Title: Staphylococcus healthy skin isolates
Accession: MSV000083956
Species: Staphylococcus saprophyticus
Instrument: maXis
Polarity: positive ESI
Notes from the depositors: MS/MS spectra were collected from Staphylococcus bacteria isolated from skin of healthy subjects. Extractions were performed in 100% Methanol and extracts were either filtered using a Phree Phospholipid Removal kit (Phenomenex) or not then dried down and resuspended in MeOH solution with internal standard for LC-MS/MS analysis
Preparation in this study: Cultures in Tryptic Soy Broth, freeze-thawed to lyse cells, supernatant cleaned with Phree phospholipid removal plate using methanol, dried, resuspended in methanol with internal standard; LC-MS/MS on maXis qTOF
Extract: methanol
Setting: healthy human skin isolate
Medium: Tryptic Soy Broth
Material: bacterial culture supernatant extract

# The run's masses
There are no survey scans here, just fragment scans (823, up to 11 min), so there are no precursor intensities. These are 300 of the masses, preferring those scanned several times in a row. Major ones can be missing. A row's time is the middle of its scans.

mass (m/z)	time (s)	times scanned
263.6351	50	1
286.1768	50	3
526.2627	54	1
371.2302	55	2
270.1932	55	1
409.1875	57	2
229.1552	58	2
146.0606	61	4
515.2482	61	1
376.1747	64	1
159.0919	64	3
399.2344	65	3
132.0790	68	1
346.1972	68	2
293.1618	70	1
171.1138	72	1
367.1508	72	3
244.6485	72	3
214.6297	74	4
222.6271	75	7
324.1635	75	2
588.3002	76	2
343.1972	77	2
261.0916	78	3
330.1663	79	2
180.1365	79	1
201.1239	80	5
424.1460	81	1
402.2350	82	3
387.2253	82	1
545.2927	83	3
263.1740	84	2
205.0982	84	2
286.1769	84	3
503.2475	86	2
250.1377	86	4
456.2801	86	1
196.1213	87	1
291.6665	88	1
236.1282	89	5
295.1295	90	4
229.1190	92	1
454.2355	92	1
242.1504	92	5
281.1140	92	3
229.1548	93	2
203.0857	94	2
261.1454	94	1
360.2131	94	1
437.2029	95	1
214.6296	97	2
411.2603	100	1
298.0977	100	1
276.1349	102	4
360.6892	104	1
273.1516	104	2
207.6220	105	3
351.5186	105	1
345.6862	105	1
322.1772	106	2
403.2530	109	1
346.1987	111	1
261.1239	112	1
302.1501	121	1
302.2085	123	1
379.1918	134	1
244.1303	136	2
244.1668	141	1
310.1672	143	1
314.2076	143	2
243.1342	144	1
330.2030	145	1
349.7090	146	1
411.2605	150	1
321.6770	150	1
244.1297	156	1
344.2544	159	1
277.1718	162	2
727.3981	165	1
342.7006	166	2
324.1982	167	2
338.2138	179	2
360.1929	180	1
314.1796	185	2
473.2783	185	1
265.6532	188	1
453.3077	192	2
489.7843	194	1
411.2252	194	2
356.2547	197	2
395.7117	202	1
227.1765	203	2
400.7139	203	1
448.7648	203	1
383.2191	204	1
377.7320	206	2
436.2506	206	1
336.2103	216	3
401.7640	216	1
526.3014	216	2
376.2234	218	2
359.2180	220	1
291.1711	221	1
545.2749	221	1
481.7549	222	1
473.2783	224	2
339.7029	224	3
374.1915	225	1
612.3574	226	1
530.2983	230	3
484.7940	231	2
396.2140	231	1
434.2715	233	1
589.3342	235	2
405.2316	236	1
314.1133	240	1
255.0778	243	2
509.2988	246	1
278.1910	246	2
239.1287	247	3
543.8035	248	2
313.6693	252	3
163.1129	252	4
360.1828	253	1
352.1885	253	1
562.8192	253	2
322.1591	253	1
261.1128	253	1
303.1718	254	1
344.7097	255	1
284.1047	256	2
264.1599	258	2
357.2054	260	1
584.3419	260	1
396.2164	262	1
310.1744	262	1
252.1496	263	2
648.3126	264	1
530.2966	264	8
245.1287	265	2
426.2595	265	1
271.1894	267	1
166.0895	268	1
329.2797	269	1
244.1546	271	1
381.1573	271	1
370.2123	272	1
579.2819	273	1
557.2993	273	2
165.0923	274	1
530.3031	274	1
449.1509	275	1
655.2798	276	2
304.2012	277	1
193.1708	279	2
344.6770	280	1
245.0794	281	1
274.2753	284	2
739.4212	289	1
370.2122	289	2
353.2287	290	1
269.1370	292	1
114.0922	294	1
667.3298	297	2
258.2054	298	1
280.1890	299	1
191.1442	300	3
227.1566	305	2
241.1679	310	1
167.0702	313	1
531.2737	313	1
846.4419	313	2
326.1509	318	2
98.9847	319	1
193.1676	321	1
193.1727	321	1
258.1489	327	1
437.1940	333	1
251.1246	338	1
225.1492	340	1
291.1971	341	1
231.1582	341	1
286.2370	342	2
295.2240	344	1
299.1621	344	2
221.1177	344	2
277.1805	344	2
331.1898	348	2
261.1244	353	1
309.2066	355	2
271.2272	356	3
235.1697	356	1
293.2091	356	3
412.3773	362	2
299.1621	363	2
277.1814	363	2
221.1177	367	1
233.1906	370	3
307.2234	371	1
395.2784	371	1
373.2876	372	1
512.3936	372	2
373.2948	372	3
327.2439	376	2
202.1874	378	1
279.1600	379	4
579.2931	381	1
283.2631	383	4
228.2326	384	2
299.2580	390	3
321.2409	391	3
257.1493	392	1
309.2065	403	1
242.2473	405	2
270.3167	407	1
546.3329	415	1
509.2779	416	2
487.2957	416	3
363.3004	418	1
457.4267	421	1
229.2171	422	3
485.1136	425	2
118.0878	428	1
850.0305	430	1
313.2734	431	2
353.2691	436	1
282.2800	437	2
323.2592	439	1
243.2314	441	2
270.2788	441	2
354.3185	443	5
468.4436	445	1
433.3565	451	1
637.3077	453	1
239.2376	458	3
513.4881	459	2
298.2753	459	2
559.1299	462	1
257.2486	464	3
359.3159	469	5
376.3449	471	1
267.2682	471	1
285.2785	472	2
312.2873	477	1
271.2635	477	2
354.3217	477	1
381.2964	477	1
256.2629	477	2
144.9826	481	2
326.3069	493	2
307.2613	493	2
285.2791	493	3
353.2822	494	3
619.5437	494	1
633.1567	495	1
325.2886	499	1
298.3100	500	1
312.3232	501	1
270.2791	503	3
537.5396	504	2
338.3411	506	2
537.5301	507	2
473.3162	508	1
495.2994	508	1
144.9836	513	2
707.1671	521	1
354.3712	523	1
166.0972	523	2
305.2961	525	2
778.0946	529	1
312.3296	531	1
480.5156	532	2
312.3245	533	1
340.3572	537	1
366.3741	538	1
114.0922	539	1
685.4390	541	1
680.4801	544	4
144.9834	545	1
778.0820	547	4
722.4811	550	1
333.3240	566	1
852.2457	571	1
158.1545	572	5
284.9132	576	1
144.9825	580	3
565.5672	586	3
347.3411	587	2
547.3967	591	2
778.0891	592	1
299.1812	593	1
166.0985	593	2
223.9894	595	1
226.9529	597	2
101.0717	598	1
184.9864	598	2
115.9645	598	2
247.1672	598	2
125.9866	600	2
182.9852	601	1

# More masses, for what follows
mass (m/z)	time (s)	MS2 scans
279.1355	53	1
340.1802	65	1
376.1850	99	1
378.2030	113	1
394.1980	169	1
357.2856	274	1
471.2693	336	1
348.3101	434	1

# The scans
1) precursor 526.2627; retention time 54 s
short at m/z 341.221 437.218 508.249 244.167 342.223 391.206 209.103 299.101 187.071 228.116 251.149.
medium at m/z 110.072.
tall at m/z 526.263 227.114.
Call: [M+H]+ of C22H35N7O8; a weak lead is CC(C)CC(NC(=O)CNC(=O)C(N)CCC(=O)O)C(=O)NC(Cc1cnc[nH]1)C(=O)NC(C)C(=O)O or something close to it. Estimated probability 0.52. Class: Polypeptides.
Peak formulas, by exact mass: 110.072: C5H8N3+ | 299.101: C11H15N4O6+ | 508.249: C22H34N7O7+ loss of H2O | 526.263: precursor
Structure candidates for C22H35N7O8 [M+H]+, most likely first: CC(C)CC(NC(=O)CNC(=O)C(N)CCC(=O)O)C(=O)NC(Cc1cnc[nH]1)C(=O)NC(C)C(=O)O: 0.24 | CCC(C)C(NC(=O)CNC(=O)C(N)CCC(=O)O)C(=O)NC(Cc1cnc[nH]1)C(=O)NC(C)C(=O)O (in silico): 0.03 | not listed: 0.73

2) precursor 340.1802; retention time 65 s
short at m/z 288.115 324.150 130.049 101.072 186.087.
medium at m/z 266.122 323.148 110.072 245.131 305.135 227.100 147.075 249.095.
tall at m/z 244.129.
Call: [M+H]+ of C18H21N5O2; a weak lead is Alogliptin, Cn1c(=O)cc(N2CCCC(N)C2)n(Cc2ccccc2C#N)c1=O or something close to it. A better scan would help confirm this. Estimated probability 0.56.
Peak formulas, by exact mass: 101.072: C4H9N2O+ | 110.072: C5H8N3+ | 323.148: C18H19N4O2+ loss of NH3
Structure candidates for C18H21N5O2 [M+H]+, most likely first: Alogliptin, Cn1c(=O)cc(N2CCCC(N)C2)n(Cc2ccccc2C#N)c1=O: 0.31 | not listed: 0.69

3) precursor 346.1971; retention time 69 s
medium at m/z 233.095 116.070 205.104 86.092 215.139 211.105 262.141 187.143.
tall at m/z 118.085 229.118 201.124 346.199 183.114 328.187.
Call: [M+H]+ of C15H27N3O6; a weak lead is Glu-Val-Val, CC(C)C(NC(=O)C(NC(=O)C(N)CCC(=O)O)C(C)C)C(=O)O or something close to it. Estimated probability 0.50.
Peak formulas, by exact mass: 116.070: C5H10NO2+ | 118.085: C5H12NO2+ | 187.143: C9H19N2O2+ | 201.124: C9H17N2O3+ | 215.139: C10H19N2O3+ | 229.118: C10H17N2O4+ | 328.187: C15H26N3O5+ loss of H2O | 346.199: precursor
Structure candidates for C15H27N3O6 [M+H]+, most likely first: Glu-Val-Val, CC(C)C(NC(=O)C(NC(=O)C(N)CCC(=O)O)C(C)C)C(=O)O: 0.36 | not listed: 0.64

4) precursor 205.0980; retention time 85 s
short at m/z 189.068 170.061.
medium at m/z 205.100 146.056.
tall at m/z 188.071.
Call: Likely Tryptophan, NC(Cc1c[nH]c2ccccc12)C(=O)O (C11H12N2O2, [M+H]+). Estimated probability 0.81.
Peak formulas, by exact mass: 170.061: C11H8NO+ loss of H2O + NH3 | 188.071: C11H10NO2+ loss of NH3
Structure candidates for C11H12N2O2 [M+H]+, most likely first: Tryptophan, NC(Cc1c[nH]c2ccccc12)C(=O)O: 0.81 | not listed: 0.19

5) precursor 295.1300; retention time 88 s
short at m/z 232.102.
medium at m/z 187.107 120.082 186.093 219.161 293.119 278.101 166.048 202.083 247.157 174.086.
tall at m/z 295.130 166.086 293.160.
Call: Tentatively Glutamylphenylalanine, NC(CCC(=O)NC(Cc1ccccc1)C(=O)O)C(=O)O (C14H18N2O5, [M+H]+). Estimated probability 0.58.
Peak formulas, by exact mass: 120.082: C8H10N+ | 166.048: C8H8NO3+ | 166.086: C9H12NO2+ | 186.093: C12H12NO+ | 187.107: C8H15N2O3+ | 278.101: C14H16NO5+ loss of NH3 | 295.130: precursor
Structure candidates for C14H18N2O5 [M+H]+, most likely first: Glutamylphenylalanine, NC(CCC(=O)NC(Cc1ccccc1)C(=O)O)C(=O)O: 0.58 | not listed: 0.42

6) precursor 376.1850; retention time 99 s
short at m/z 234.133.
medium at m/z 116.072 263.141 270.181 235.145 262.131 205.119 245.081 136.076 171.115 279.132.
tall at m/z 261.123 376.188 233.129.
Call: [M+H]+ of C19H25N3O5; a weak lead is Pro-Tyr-Pro, O=C(NC(Cc1ccc(O)cc1)C(=O)N1CCCC1C(=O)O)C1CCCN1 or something close to it. Estimated probability 0.68.
Peak formulas, by exact mass: 116.072: C5H10NO2+ | 136.076: C8H10NO+ | 171.115: C13H15+ | 205.119: C8H17N2O4+ | 233.129: C13H17N2O2+ | 245.081: C14H13O4+ | 261.123: C14H17N2O3+ | 262.131: C17H16N3+ | 263.141: C14H19N2O3+ | 279.132: C14H19N2O4+ loss of C5H7NO | 376.188: precursor

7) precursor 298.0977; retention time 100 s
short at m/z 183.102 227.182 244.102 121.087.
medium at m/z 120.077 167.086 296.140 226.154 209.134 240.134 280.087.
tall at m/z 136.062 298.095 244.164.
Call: [M+H]+ of C11H15N5O3S; a weak lead is 5'-methylthioadenosine, CSCC1OC(n2cnc3c(N)ncnc32)C(O)C1O or something close to it. A better scan would help confirm this. Estimated probability 0.51.
Peak formulas, by exact mass: 120.077: C3H10N3O2+ | 121.087: C5H13O3+ | 136.062: C5H6N5+ | 280.087: C11H14N5O2S+ loss of H2O | 298.095: precursor
Structure candidates for C11H15N5O3S [M+H]+, most likely first: 5'-methylthioadenosine, CSCC1OC(n2cnc3c(N)ncnc32)C(O)C1O: 0.28 | CSC1C(O)C(CO)OC1n1cnc2c(N)ncnc21: 0.10 | CC1(n2cnc3c(N)ncnc32)OC(CO)C(O)C1S: 0.03 | not listed: 0.59

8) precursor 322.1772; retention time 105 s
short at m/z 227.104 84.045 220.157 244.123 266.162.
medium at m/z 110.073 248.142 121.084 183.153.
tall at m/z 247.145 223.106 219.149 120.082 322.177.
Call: [M+H]+ of C16H23N3O4; probably Val-Phe-Gly, CC(C)C(N)C(=O)NC(Cc1ccccc1)C(=O)NCC(=O)O or a near isomer. Estimated probability 0.74.
Peak formulas, by exact mass: 84.045: C4H6NO+ | 120.082: C8H10N+ | 219.149: C13H19N2O+ | 223.106: C11H15N2O3+ loss of C5H9NO | 247.145: C14H19N2O2+ loss of C2H5NO2 | 322.177: precursor

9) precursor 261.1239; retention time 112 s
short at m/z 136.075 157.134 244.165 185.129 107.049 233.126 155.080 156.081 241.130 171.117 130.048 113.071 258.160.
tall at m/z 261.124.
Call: [M+H]+ of C14H16N2O3; a weak lead is cyclo(tyrosyl-prolyl), O=C1NC(Cc2ccc(O)cc2)C(=O)N2CCCC12 or something close to it. Estimated probability 0.58.
Peak formulas, by exact mass: 107.049: C7H7O+ | 113.071: C5H9N2O+ | 130.048: C5H8NO3+ | 136.075: C8H10NO+ | 155.080: C7H11N2O2+ | 156.081: C11H10N+ | 171.117: C13H15+ loss of CH2N2O3 | 233.126: C13H17N2O2+ loss of CO | 261.124: precursor

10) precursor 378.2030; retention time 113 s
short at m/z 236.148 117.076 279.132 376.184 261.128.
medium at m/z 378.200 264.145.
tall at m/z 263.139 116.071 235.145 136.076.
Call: [M+H]+ of C19H27N3O5; a weak lead is Val-Tyr-Pro, CC(C)C(N)C(=O)NC(Cc1ccc(O)cc1)C(=O)N1CCCC1C(=O)O or something close to it. Estimated probability 0.50. Class: Carboxylic acids and derivatives.
Peak formulas, by exact mass: 116.071: C5H10NO2+ | 136.076: C8H10NO+ | 263.139: C14H19N2O3+ | 279.132: C14H19N2O4+ loss of C5H9NO | 378.200: precursor
Structure candidates for C19H27N3O5 [M+H]+, most likely first: Val-Tyr-Pro, CC(C)C(N)C(=O)NC(Cc1ccc(O)cc1)C(=O)N1CCCC1C(=O)O: 0.13 | Tyr-Val-Pro, CC(C)C(NC(=O)C(N)Cc1ccc(O)cc1)C(=O)N1CCCC1C(=O)O: 0.04 | not listed: 0.83

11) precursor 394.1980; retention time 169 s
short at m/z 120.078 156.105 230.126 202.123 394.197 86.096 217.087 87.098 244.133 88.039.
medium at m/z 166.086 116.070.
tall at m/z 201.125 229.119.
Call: [M+H]+ of C19H27N3O6; a weak lead is Asp-Ile-Phe, CCC(C)C(NC(=O)C(N)CC(=O)O)C(=O)NC(Cc1ccccc1)C(=O)O or something close to it. Estimated probability 0.50.
Peak formulas, by exact mass: 86.096: C5H12N+ | 88.039: C3H6NO2+ | 116.070: C5H10NO2+ | 120.078: C3H10N3O2+ | 166.086: C9H12NO2+ | 202.123: C13H16NO+ | 217.087: C13H13O3+ | 229.119: C10H17N2O4+ | 244.133: C15H18NO2+ | 394.197: precursor
Structure candidates for C19H27N3O6 [M+H]+, most likely first: Asp-Ile-Phe, CCC(C)C(NC(=O)C(N)CC(=O)O)C(=O)NC(Cc1ccccc1)C(=O)O: 0.06 | Asp-Leu-Phe, CC(C)CC(NC(=O)C(N)CC(=O)O)C(=O)NC(Cc1ccccc1)C(=O)O: 0.04 | not listed: 0.90

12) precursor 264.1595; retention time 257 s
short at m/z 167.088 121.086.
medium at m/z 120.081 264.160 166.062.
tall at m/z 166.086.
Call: [M+H]+ of C15H21NO3. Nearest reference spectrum Phe-C6:0, CCCCCC(=O)NC(Cc1ccccc1)C(=O)O; the fit is partial, so an isomer is as likely.
Peak formulas, by exact mass: 120.081: C8H10N+ | 166.086: C9H12NO2+ loss of C6H10O | 264.160: precursor

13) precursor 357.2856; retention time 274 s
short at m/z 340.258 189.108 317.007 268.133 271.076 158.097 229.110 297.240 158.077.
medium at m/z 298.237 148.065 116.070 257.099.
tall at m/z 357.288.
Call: [M+H]+ of C18H36N4O3; a weak lead is Arg-C12:0, CCCCCCCCCCCC(=O)NC(CCCNC(=N)N)C(=O)O or something close to it. A better scan would help confirm this. Estimated probability 0.54.
Peak formulas, by exact mass: 116.070: C5H10NO2+ | 158.097: C11H12N+ | 298.237: C17H32NO3+ loss of CH5N3 | 340.258: C18H34N3O3+ loss of NH3 | 357.288: precursor
Structure candidates for C18H36N4O3 [M+H]+, most likely first: Arg-C12:0, CCCCCCCCCCCC(=O)NC(CCCNC(=N)N)C(=O)O: 0.23 | CCCCCCCCCCC(=O)NC(CCCN=C(N)N)C(=O)OC: 0.05 | CCCCCCCCCC(=O)NC(CCCN=C(N)N)C(=O)OCC: 0.03 | not listed: 0.69

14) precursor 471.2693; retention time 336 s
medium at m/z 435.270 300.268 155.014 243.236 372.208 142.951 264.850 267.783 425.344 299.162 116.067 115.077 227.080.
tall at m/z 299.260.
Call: A weak lead: LPG 15:0, C21H43O9P, [M+H]+. Estimated probability 0.51.
Peak formulas, by exact mass: 142.951: C4O4P+ | 299.162: C12H28O6P+ | 299.260: C18H35O3+

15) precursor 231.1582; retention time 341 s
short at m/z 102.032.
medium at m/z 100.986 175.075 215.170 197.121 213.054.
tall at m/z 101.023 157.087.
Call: Tentatively Dibutyl succinate, CCCCOC(=O)CCC(=O)OCCCC (C12H22O4, [M+H]+). Estimated probability 0.53.
Peak formulas, by exact mass: 101.023: C4H5O3+ | 157.087: C8H13O3+ loss of C4H10O
Structure candidates for C12H22O4 [M+H]+, most likely first: Dibutyl succinate, CCCCOC(=O)CCC(=O)OCCCC: 0.53 | not listed: 0.47

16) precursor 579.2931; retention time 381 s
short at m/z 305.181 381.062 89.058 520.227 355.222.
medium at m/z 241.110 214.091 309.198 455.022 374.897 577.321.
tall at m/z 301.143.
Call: [2M+Na]+ of C16H22O4; a weak lead is Butyl isobutyl phthalate, CCCCOC(=O)c1ccccc1C(=O)OCC(C)C or something close to it. This ion alone may not settle the call. Estimated probability 0.52.
Peak formulas, by exact mass: 355.222: C21H32NaO3+ | 381.062: C18H14NaO8+

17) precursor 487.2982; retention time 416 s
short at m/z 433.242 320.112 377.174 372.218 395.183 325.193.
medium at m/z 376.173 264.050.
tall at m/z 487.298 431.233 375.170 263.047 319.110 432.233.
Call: Tentatively CC(C)(C)c1cc2c(c(C(C)(C)C)c1)OP(=O)(O)Oc1c(cc(C(C)(C)C)cc1C(C)(C)C)C2 (C29H43O4P, [M+H]+). Estimated probability 0.55.
Peak formulas, by exact mass: 319.110: C17H20O4P+ | 325.193: C18H30O3P+ | 375.170: C21H28O4P+ | 431.233: C25H36O4P+ loss of C4H8 | 487.298: precursor
Structure candidates for C29H43O4P [M+H]+, most likely first: CC(C)(C)c1cc2c(c(C(C)(C)C)c1)OP(=O)(O)Oc1c(cc(C(C)(C)C)cc1C(C)(C)C)C2: 0.55 | COP1(=O)Oc2c(cc(C(C)(C)C)cc2C(C)(C)C)-c2cc(C(C)(C)C)cc(C(C)(C)C)c2O1: 0.03 | CC(C)(C)c1cc(C(C)(C)C)c2cc1Cc1cc(c(C(C)(C)C)cc1C(C)(C)C)OP(=O)(O)O2: 0.03 | not listed: 0.39

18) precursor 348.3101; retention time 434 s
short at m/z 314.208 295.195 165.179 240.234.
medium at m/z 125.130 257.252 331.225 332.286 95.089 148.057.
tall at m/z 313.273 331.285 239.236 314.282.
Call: A weak lead: MG 16:0, C19H38O4, [M+NH4]+. A better scan would help confirm this. Estimated probability 0.60.
Peak formulas, by exact mass: 239.236: C16H31O+ | 313.273: C19H37O3+ loss of H2O + NH3 | 331.285: C19H39O4+ loss of NH3

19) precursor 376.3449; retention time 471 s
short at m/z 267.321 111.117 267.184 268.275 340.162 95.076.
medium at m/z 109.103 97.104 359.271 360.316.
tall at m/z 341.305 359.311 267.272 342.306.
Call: A weak lead: MG 18:0, C21H42O4, [M+NH4]+. A better scan would help confirm this. Estimated probability 0.50.
Peak formulas, by exact mass: 111.117: C8H15+ | 341.305: C21H41O3+ loss of H2O + NH3 | 359.311: C21H43O4+ loss of NH3

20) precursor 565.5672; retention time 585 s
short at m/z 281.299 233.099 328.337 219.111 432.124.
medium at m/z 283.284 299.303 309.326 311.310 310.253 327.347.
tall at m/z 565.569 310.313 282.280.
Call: [M+H]+ of C36H72N2O2; a weak lead is N-[2-(hexadecanoylamino)ethyl]octadecanamide, CCCCCCCCCCCCCCCCCC(=O)NCCNC(=O)CCCCCCCCCCCCCCC or something close to it. A better scan would help confirm this. Estimated probability 0.69.
Peak formulas, by exact mass: 282.280: C18H36NO+ | 299.303: C18H39N2O+ | 309.326: C20H41N2+ | 310.313: C20H40NO+ | 565.569: precursor

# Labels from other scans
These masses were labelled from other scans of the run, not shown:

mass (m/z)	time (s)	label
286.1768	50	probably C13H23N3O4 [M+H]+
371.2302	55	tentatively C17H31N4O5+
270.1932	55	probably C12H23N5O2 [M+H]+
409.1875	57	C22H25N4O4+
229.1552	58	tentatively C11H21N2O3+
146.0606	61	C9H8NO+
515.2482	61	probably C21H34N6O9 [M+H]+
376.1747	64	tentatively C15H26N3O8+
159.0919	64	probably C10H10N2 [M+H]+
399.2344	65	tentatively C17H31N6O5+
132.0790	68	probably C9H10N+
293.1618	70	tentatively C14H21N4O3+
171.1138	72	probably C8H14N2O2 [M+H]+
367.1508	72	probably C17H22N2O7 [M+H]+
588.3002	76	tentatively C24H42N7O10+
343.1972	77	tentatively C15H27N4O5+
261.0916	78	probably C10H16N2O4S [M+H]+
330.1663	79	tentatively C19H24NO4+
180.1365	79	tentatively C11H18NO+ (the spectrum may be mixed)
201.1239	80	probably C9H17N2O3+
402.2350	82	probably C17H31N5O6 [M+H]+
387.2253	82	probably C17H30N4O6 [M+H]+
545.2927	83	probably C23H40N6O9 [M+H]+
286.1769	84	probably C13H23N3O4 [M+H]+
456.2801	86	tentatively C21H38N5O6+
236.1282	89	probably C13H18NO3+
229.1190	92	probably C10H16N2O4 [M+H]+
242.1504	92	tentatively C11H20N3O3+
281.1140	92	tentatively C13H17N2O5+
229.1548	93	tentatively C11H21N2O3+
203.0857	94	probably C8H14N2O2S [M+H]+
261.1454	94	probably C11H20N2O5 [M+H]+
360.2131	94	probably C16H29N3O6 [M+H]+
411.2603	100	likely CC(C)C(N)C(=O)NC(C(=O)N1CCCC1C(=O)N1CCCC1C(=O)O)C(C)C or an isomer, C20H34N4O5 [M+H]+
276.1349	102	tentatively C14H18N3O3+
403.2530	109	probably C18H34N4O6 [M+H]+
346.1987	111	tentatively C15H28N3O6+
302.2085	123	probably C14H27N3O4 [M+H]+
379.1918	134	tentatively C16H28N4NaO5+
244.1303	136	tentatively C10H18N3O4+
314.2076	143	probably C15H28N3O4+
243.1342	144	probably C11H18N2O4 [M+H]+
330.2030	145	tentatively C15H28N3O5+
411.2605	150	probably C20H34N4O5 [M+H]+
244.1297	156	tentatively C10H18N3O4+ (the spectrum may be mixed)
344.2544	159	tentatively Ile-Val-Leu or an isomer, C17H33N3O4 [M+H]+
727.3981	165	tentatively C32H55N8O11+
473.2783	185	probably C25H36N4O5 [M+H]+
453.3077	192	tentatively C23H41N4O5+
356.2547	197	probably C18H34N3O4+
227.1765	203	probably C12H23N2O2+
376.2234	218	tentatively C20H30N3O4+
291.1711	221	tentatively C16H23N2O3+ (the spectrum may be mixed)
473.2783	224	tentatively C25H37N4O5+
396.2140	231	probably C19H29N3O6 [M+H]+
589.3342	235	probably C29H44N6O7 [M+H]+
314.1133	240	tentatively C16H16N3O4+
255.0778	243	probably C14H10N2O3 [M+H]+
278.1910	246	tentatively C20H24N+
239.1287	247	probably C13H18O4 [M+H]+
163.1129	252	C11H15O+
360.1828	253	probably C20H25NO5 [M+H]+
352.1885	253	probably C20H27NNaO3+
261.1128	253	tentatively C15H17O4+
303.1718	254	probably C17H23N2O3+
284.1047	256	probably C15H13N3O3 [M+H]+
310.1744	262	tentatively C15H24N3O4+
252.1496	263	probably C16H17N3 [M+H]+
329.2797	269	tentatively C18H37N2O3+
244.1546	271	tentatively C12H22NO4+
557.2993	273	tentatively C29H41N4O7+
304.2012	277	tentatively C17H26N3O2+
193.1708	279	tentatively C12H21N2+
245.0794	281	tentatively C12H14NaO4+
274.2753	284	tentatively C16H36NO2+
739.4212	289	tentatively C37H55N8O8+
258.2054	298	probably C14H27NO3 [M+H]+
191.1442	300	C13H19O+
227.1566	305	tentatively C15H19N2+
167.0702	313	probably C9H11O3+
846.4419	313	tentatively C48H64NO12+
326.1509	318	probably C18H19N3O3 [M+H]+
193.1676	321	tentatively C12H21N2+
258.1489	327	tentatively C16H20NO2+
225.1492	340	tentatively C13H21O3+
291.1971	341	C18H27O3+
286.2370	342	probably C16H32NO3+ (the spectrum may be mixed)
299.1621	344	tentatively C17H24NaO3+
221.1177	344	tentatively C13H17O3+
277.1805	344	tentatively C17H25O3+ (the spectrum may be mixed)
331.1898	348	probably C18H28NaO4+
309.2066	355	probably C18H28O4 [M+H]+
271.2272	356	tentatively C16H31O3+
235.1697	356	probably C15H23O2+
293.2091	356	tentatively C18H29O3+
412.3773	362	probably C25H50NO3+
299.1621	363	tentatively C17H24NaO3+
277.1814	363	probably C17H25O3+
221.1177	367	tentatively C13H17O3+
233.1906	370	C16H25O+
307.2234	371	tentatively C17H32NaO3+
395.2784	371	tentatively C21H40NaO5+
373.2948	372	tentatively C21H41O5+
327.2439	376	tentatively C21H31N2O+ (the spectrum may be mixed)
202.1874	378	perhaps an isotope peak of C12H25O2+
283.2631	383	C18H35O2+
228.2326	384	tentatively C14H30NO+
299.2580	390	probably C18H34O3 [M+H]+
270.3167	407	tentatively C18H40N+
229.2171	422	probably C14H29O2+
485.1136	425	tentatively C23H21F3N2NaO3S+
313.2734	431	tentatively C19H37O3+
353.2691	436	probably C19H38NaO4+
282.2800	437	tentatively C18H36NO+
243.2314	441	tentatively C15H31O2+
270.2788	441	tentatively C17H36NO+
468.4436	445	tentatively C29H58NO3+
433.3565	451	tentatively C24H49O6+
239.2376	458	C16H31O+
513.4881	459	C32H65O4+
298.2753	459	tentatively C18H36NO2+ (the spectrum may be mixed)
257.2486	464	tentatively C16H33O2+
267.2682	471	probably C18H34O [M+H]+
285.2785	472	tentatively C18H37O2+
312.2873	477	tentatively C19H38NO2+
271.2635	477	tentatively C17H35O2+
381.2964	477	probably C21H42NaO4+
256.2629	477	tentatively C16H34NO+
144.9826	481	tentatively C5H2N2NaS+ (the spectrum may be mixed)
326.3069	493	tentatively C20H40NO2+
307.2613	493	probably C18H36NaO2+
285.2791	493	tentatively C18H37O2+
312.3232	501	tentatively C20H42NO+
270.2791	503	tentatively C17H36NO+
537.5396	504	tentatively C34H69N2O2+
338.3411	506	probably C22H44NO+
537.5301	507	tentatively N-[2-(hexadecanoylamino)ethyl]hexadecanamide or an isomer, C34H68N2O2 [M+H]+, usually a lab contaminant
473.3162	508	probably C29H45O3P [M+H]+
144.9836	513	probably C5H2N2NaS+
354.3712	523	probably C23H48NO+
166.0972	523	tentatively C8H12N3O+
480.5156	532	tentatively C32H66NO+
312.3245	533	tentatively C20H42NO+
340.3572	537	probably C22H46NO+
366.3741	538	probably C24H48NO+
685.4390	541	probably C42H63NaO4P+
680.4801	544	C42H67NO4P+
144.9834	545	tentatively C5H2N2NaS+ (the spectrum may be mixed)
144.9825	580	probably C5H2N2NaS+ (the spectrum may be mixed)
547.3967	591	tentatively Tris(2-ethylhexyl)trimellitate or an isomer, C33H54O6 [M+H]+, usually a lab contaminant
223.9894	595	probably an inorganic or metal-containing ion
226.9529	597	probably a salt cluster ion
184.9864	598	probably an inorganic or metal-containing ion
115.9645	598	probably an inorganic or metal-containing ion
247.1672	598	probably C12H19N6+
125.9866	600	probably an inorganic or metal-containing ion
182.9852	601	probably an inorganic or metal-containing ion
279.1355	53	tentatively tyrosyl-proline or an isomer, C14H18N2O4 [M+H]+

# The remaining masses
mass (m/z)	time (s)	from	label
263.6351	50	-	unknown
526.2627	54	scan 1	tentatively CC(C)CC(NC(=O)CNC(=O)C(N)CCC(=O)O)C(=O)NC(Cc1cnc[nH]1)C(=O)NC(C)C(=O)O or an isomer, C22H35N7O8 [M+H]+
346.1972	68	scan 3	tentatively Glu-Val-Val or an isomer, C15H27N3O6 [M+H]+
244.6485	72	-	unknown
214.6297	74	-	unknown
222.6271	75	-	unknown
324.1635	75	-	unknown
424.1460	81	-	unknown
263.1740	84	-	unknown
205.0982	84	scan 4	likely Tryptophan, C11H12N2O2 [M+H]+
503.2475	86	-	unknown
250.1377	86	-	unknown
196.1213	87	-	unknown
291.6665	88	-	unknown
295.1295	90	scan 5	tentatively Glutamylphenylalanine, C14H18N2O5 [M+H]+
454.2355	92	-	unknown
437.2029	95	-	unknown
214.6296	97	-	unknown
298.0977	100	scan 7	tentatively 5'-methylthioadenosine or an isomer, C11H15N5O3S [M+H]+
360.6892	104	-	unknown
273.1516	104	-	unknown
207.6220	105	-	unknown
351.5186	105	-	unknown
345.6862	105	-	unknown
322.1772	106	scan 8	likely Val-Phe-Gly or an isomer, C16H23N3O4 [M+H]+
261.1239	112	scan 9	tentatively cyclo(tyrosyl-prolyl) or an isomer, C14H16N2O3 [M+H]+
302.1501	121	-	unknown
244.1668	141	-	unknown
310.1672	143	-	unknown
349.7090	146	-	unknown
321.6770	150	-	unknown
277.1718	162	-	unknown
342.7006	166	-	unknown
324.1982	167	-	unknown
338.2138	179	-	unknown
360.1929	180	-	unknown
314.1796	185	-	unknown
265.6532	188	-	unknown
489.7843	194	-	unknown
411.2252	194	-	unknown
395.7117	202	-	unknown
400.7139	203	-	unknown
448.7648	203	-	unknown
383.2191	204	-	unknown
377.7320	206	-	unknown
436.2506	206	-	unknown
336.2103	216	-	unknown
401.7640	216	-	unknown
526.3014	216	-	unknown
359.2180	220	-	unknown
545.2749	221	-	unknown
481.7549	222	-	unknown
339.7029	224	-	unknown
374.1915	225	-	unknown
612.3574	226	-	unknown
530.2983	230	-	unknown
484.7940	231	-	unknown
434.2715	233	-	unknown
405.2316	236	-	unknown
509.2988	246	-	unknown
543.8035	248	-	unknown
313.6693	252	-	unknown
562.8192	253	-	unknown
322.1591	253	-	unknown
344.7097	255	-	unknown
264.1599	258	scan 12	tentatively Phe-C6:0 or an isomer, C15H21NO3 [M+H]+
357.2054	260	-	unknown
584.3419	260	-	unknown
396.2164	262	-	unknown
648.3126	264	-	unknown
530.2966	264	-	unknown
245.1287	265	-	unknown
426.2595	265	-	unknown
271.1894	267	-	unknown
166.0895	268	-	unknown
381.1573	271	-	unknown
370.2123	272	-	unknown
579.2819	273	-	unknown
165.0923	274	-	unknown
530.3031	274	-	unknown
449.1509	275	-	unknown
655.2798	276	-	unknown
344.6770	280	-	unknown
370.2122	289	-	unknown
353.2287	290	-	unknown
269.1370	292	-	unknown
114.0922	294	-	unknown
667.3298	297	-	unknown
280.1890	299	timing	probably [M+Na]+ of the molecule that gives 258.2054 (C14H27NO3)
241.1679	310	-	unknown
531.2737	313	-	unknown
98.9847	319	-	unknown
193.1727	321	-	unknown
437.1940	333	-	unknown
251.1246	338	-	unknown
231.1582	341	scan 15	tentatively Dibutyl succinate, C12H22O4 [M+H]+, usually a lab contaminant
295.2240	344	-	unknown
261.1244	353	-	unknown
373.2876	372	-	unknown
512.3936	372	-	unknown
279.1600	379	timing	probably [M+H]+ of the molecule that gives 579.2931 (tentatively Butyl isobutyl phthalate or an isomer), usually a lab contaminant
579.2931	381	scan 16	tentatively Butyl isobutyl phthalate or an isomer, C16H22O4 [2M+Na]+, usually a lab contaminant
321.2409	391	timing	probably [M+Na]+ of the molecule that gives 299.2580 (C18H34O3)
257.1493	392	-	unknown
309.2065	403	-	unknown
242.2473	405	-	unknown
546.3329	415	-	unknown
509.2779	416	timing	probably [M+Na]+ of the molecule that gives 487.2957 (C29H43O4P), usually a lab contaminant
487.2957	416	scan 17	tentatively CC(C)(C)c1cc2c(c(C(C)(C)C)c1)OP(=O)(O)Oc1c(cc(C(C)(C)C)cc1C(C)(C)C)C2, C29H43O4P [M+H]+, usually a lab contaminant
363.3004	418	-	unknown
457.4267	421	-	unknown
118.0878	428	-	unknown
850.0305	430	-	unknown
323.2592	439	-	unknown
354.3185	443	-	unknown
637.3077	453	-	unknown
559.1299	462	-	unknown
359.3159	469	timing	probably [M+H]+ of the molecule that gives 376.3449 (tentatively MG 18:0)
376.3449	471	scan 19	tentatively MG 18:0, C21H42O4 [M+NH4]+
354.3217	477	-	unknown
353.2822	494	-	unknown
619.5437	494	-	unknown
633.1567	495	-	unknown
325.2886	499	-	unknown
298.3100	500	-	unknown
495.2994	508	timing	probably [M+Na]+ of the molecule that gives 473.3162 (C29H45O3P)
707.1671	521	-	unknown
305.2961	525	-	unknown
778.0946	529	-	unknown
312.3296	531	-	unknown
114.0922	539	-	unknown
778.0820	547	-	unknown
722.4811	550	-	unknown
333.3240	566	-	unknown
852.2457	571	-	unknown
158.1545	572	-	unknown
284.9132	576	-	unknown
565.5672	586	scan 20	tentatively N-[2-(hexadecanoylamino)ethyl]octadecanamide or an isomer, C36H72N2O2 [M+H]+, usually a lab contaminant
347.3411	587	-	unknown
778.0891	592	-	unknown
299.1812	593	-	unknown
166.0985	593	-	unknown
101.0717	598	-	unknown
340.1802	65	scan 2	tentatively Alogliptin or an isomer, C18H21N5O2 [M+H]+
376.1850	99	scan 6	tentatively Pro-Tyr-Pro or an isomer, C19H25N3O5 [M+H]+
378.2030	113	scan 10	tentatively Val-Tyr-Pro or an isomer, C19H27N3O5 [M+H]+
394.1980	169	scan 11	tentatively Asp-Ile-Phe or an isomer, C19H27N3O6 [M+H]+
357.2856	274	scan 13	tentatively Arg-C12:0 or an isomer, C18H36N4O3 [M+H]+
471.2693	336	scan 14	tentatively LPG 15:0, C21H43O9P [M+H]+
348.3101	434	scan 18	tentatively MG 16:0, C19H38O4 [M+NH4]+

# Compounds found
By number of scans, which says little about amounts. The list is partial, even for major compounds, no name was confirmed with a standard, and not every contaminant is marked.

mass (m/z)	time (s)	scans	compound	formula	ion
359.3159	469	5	tentatively MG 18:0	C21H42O4	probably [M+H]+
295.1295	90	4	tentatively Glutamylphenylalanine	C14H18N2O5	[M+H]+
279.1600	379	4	tentatively Butyl isobutyl phthalate or an isomer, usually a lab contaminant	C16H22O4	probably [M+H]+
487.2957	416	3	tentatively CC(C)(C)c1cc2c(c(C(C)(C)C)c1)OP(=O)(O)Oc1c(cc(C(C)(C)C)cc1C(C)(C)C)C2, usually a lab contaminant	C29H43O4P	[M+H]+
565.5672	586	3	tentatively N-[2-(hexadecanoylamino)ethyl]octadecanamide or an isomer, usually a lab contaminant	C36H72N2O2	[M+H]+
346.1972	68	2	tentatively Glu-Val-Val or an isomer	C15H27N3O6	[M+H]+
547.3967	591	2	tentatively Tris(2-ethylhexyl)trimellitate or an isomer, usually a lab contaminant	C33H54O6	[M+H]+
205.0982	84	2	likely Tryptophan	C11H12N2O2	[M+H]+
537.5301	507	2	tentatively N-[2-(hexadecanoylamino)ethyl]hexadecanamide or an isomer, usually a lab contaminant	C34H68N2O2	[M+H]+
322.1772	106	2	likely Val-Phe-Gly or an isomer	C16H23N3O4	[M+H]+
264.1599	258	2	tentatively Phe-C6:0 or an isomer	C15H21NO3	[M+H]+
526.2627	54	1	tentatively CC(C)CC(NC(=O)CNC(=O)C(N)CCC(=O)O)C(=O)NC(Cc1cnc[nH]1)C(=O)NC(C)C(=O)O or an isomer	C22H35N7O8	[M+H]+
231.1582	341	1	tentatively Dibutyl succinate, usually a lab contaminant	C12H22O4	[M+H]+
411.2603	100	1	likely CC(C)C(N)C(=O)NC(C(=O)N1CCCC1C(=O)N1CCCC1C(=O)O)C(C)C or an isomer	C20H34N4O5	[M+H]+
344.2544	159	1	tentatively Ile-Val-Leu or an isomer	C17H33N3O4	[M+H]+
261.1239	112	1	tentatively cyclo(tyrosyl-prolyl) or an isomer	C14H16N2O3	[M+H]+
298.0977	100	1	tentatively 5'-methylthioadenosine or an isomer	C11H15N5O3S	[M+H]+
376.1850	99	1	tentatively Pro-Tyr-Pro or an isomer	C19H25N3O5	[M+H]+
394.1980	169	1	tentatively Asp-Ile-Phe or an isomer	C19H27N3O6	[M+H]+
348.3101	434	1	tentatively MG 16:0	C19H38O4	[M+NH4]+
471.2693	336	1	tentatively LPG 15:0	C21H43O9P	[M+H]+
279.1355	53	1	tentatively tyrosyl-proline or an isomer	C14H18N2O4	[M+H]+
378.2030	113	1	tentatively Val-Tyr-Pro or an isomer	C19H27N3O5	[M+H]+
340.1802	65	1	tentatively Alogliptin or an isomer	C18H21N5O2	[M+H]+
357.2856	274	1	tentatively Arg-C12:0 or an isomer	C18H36N4O3	[M+H]+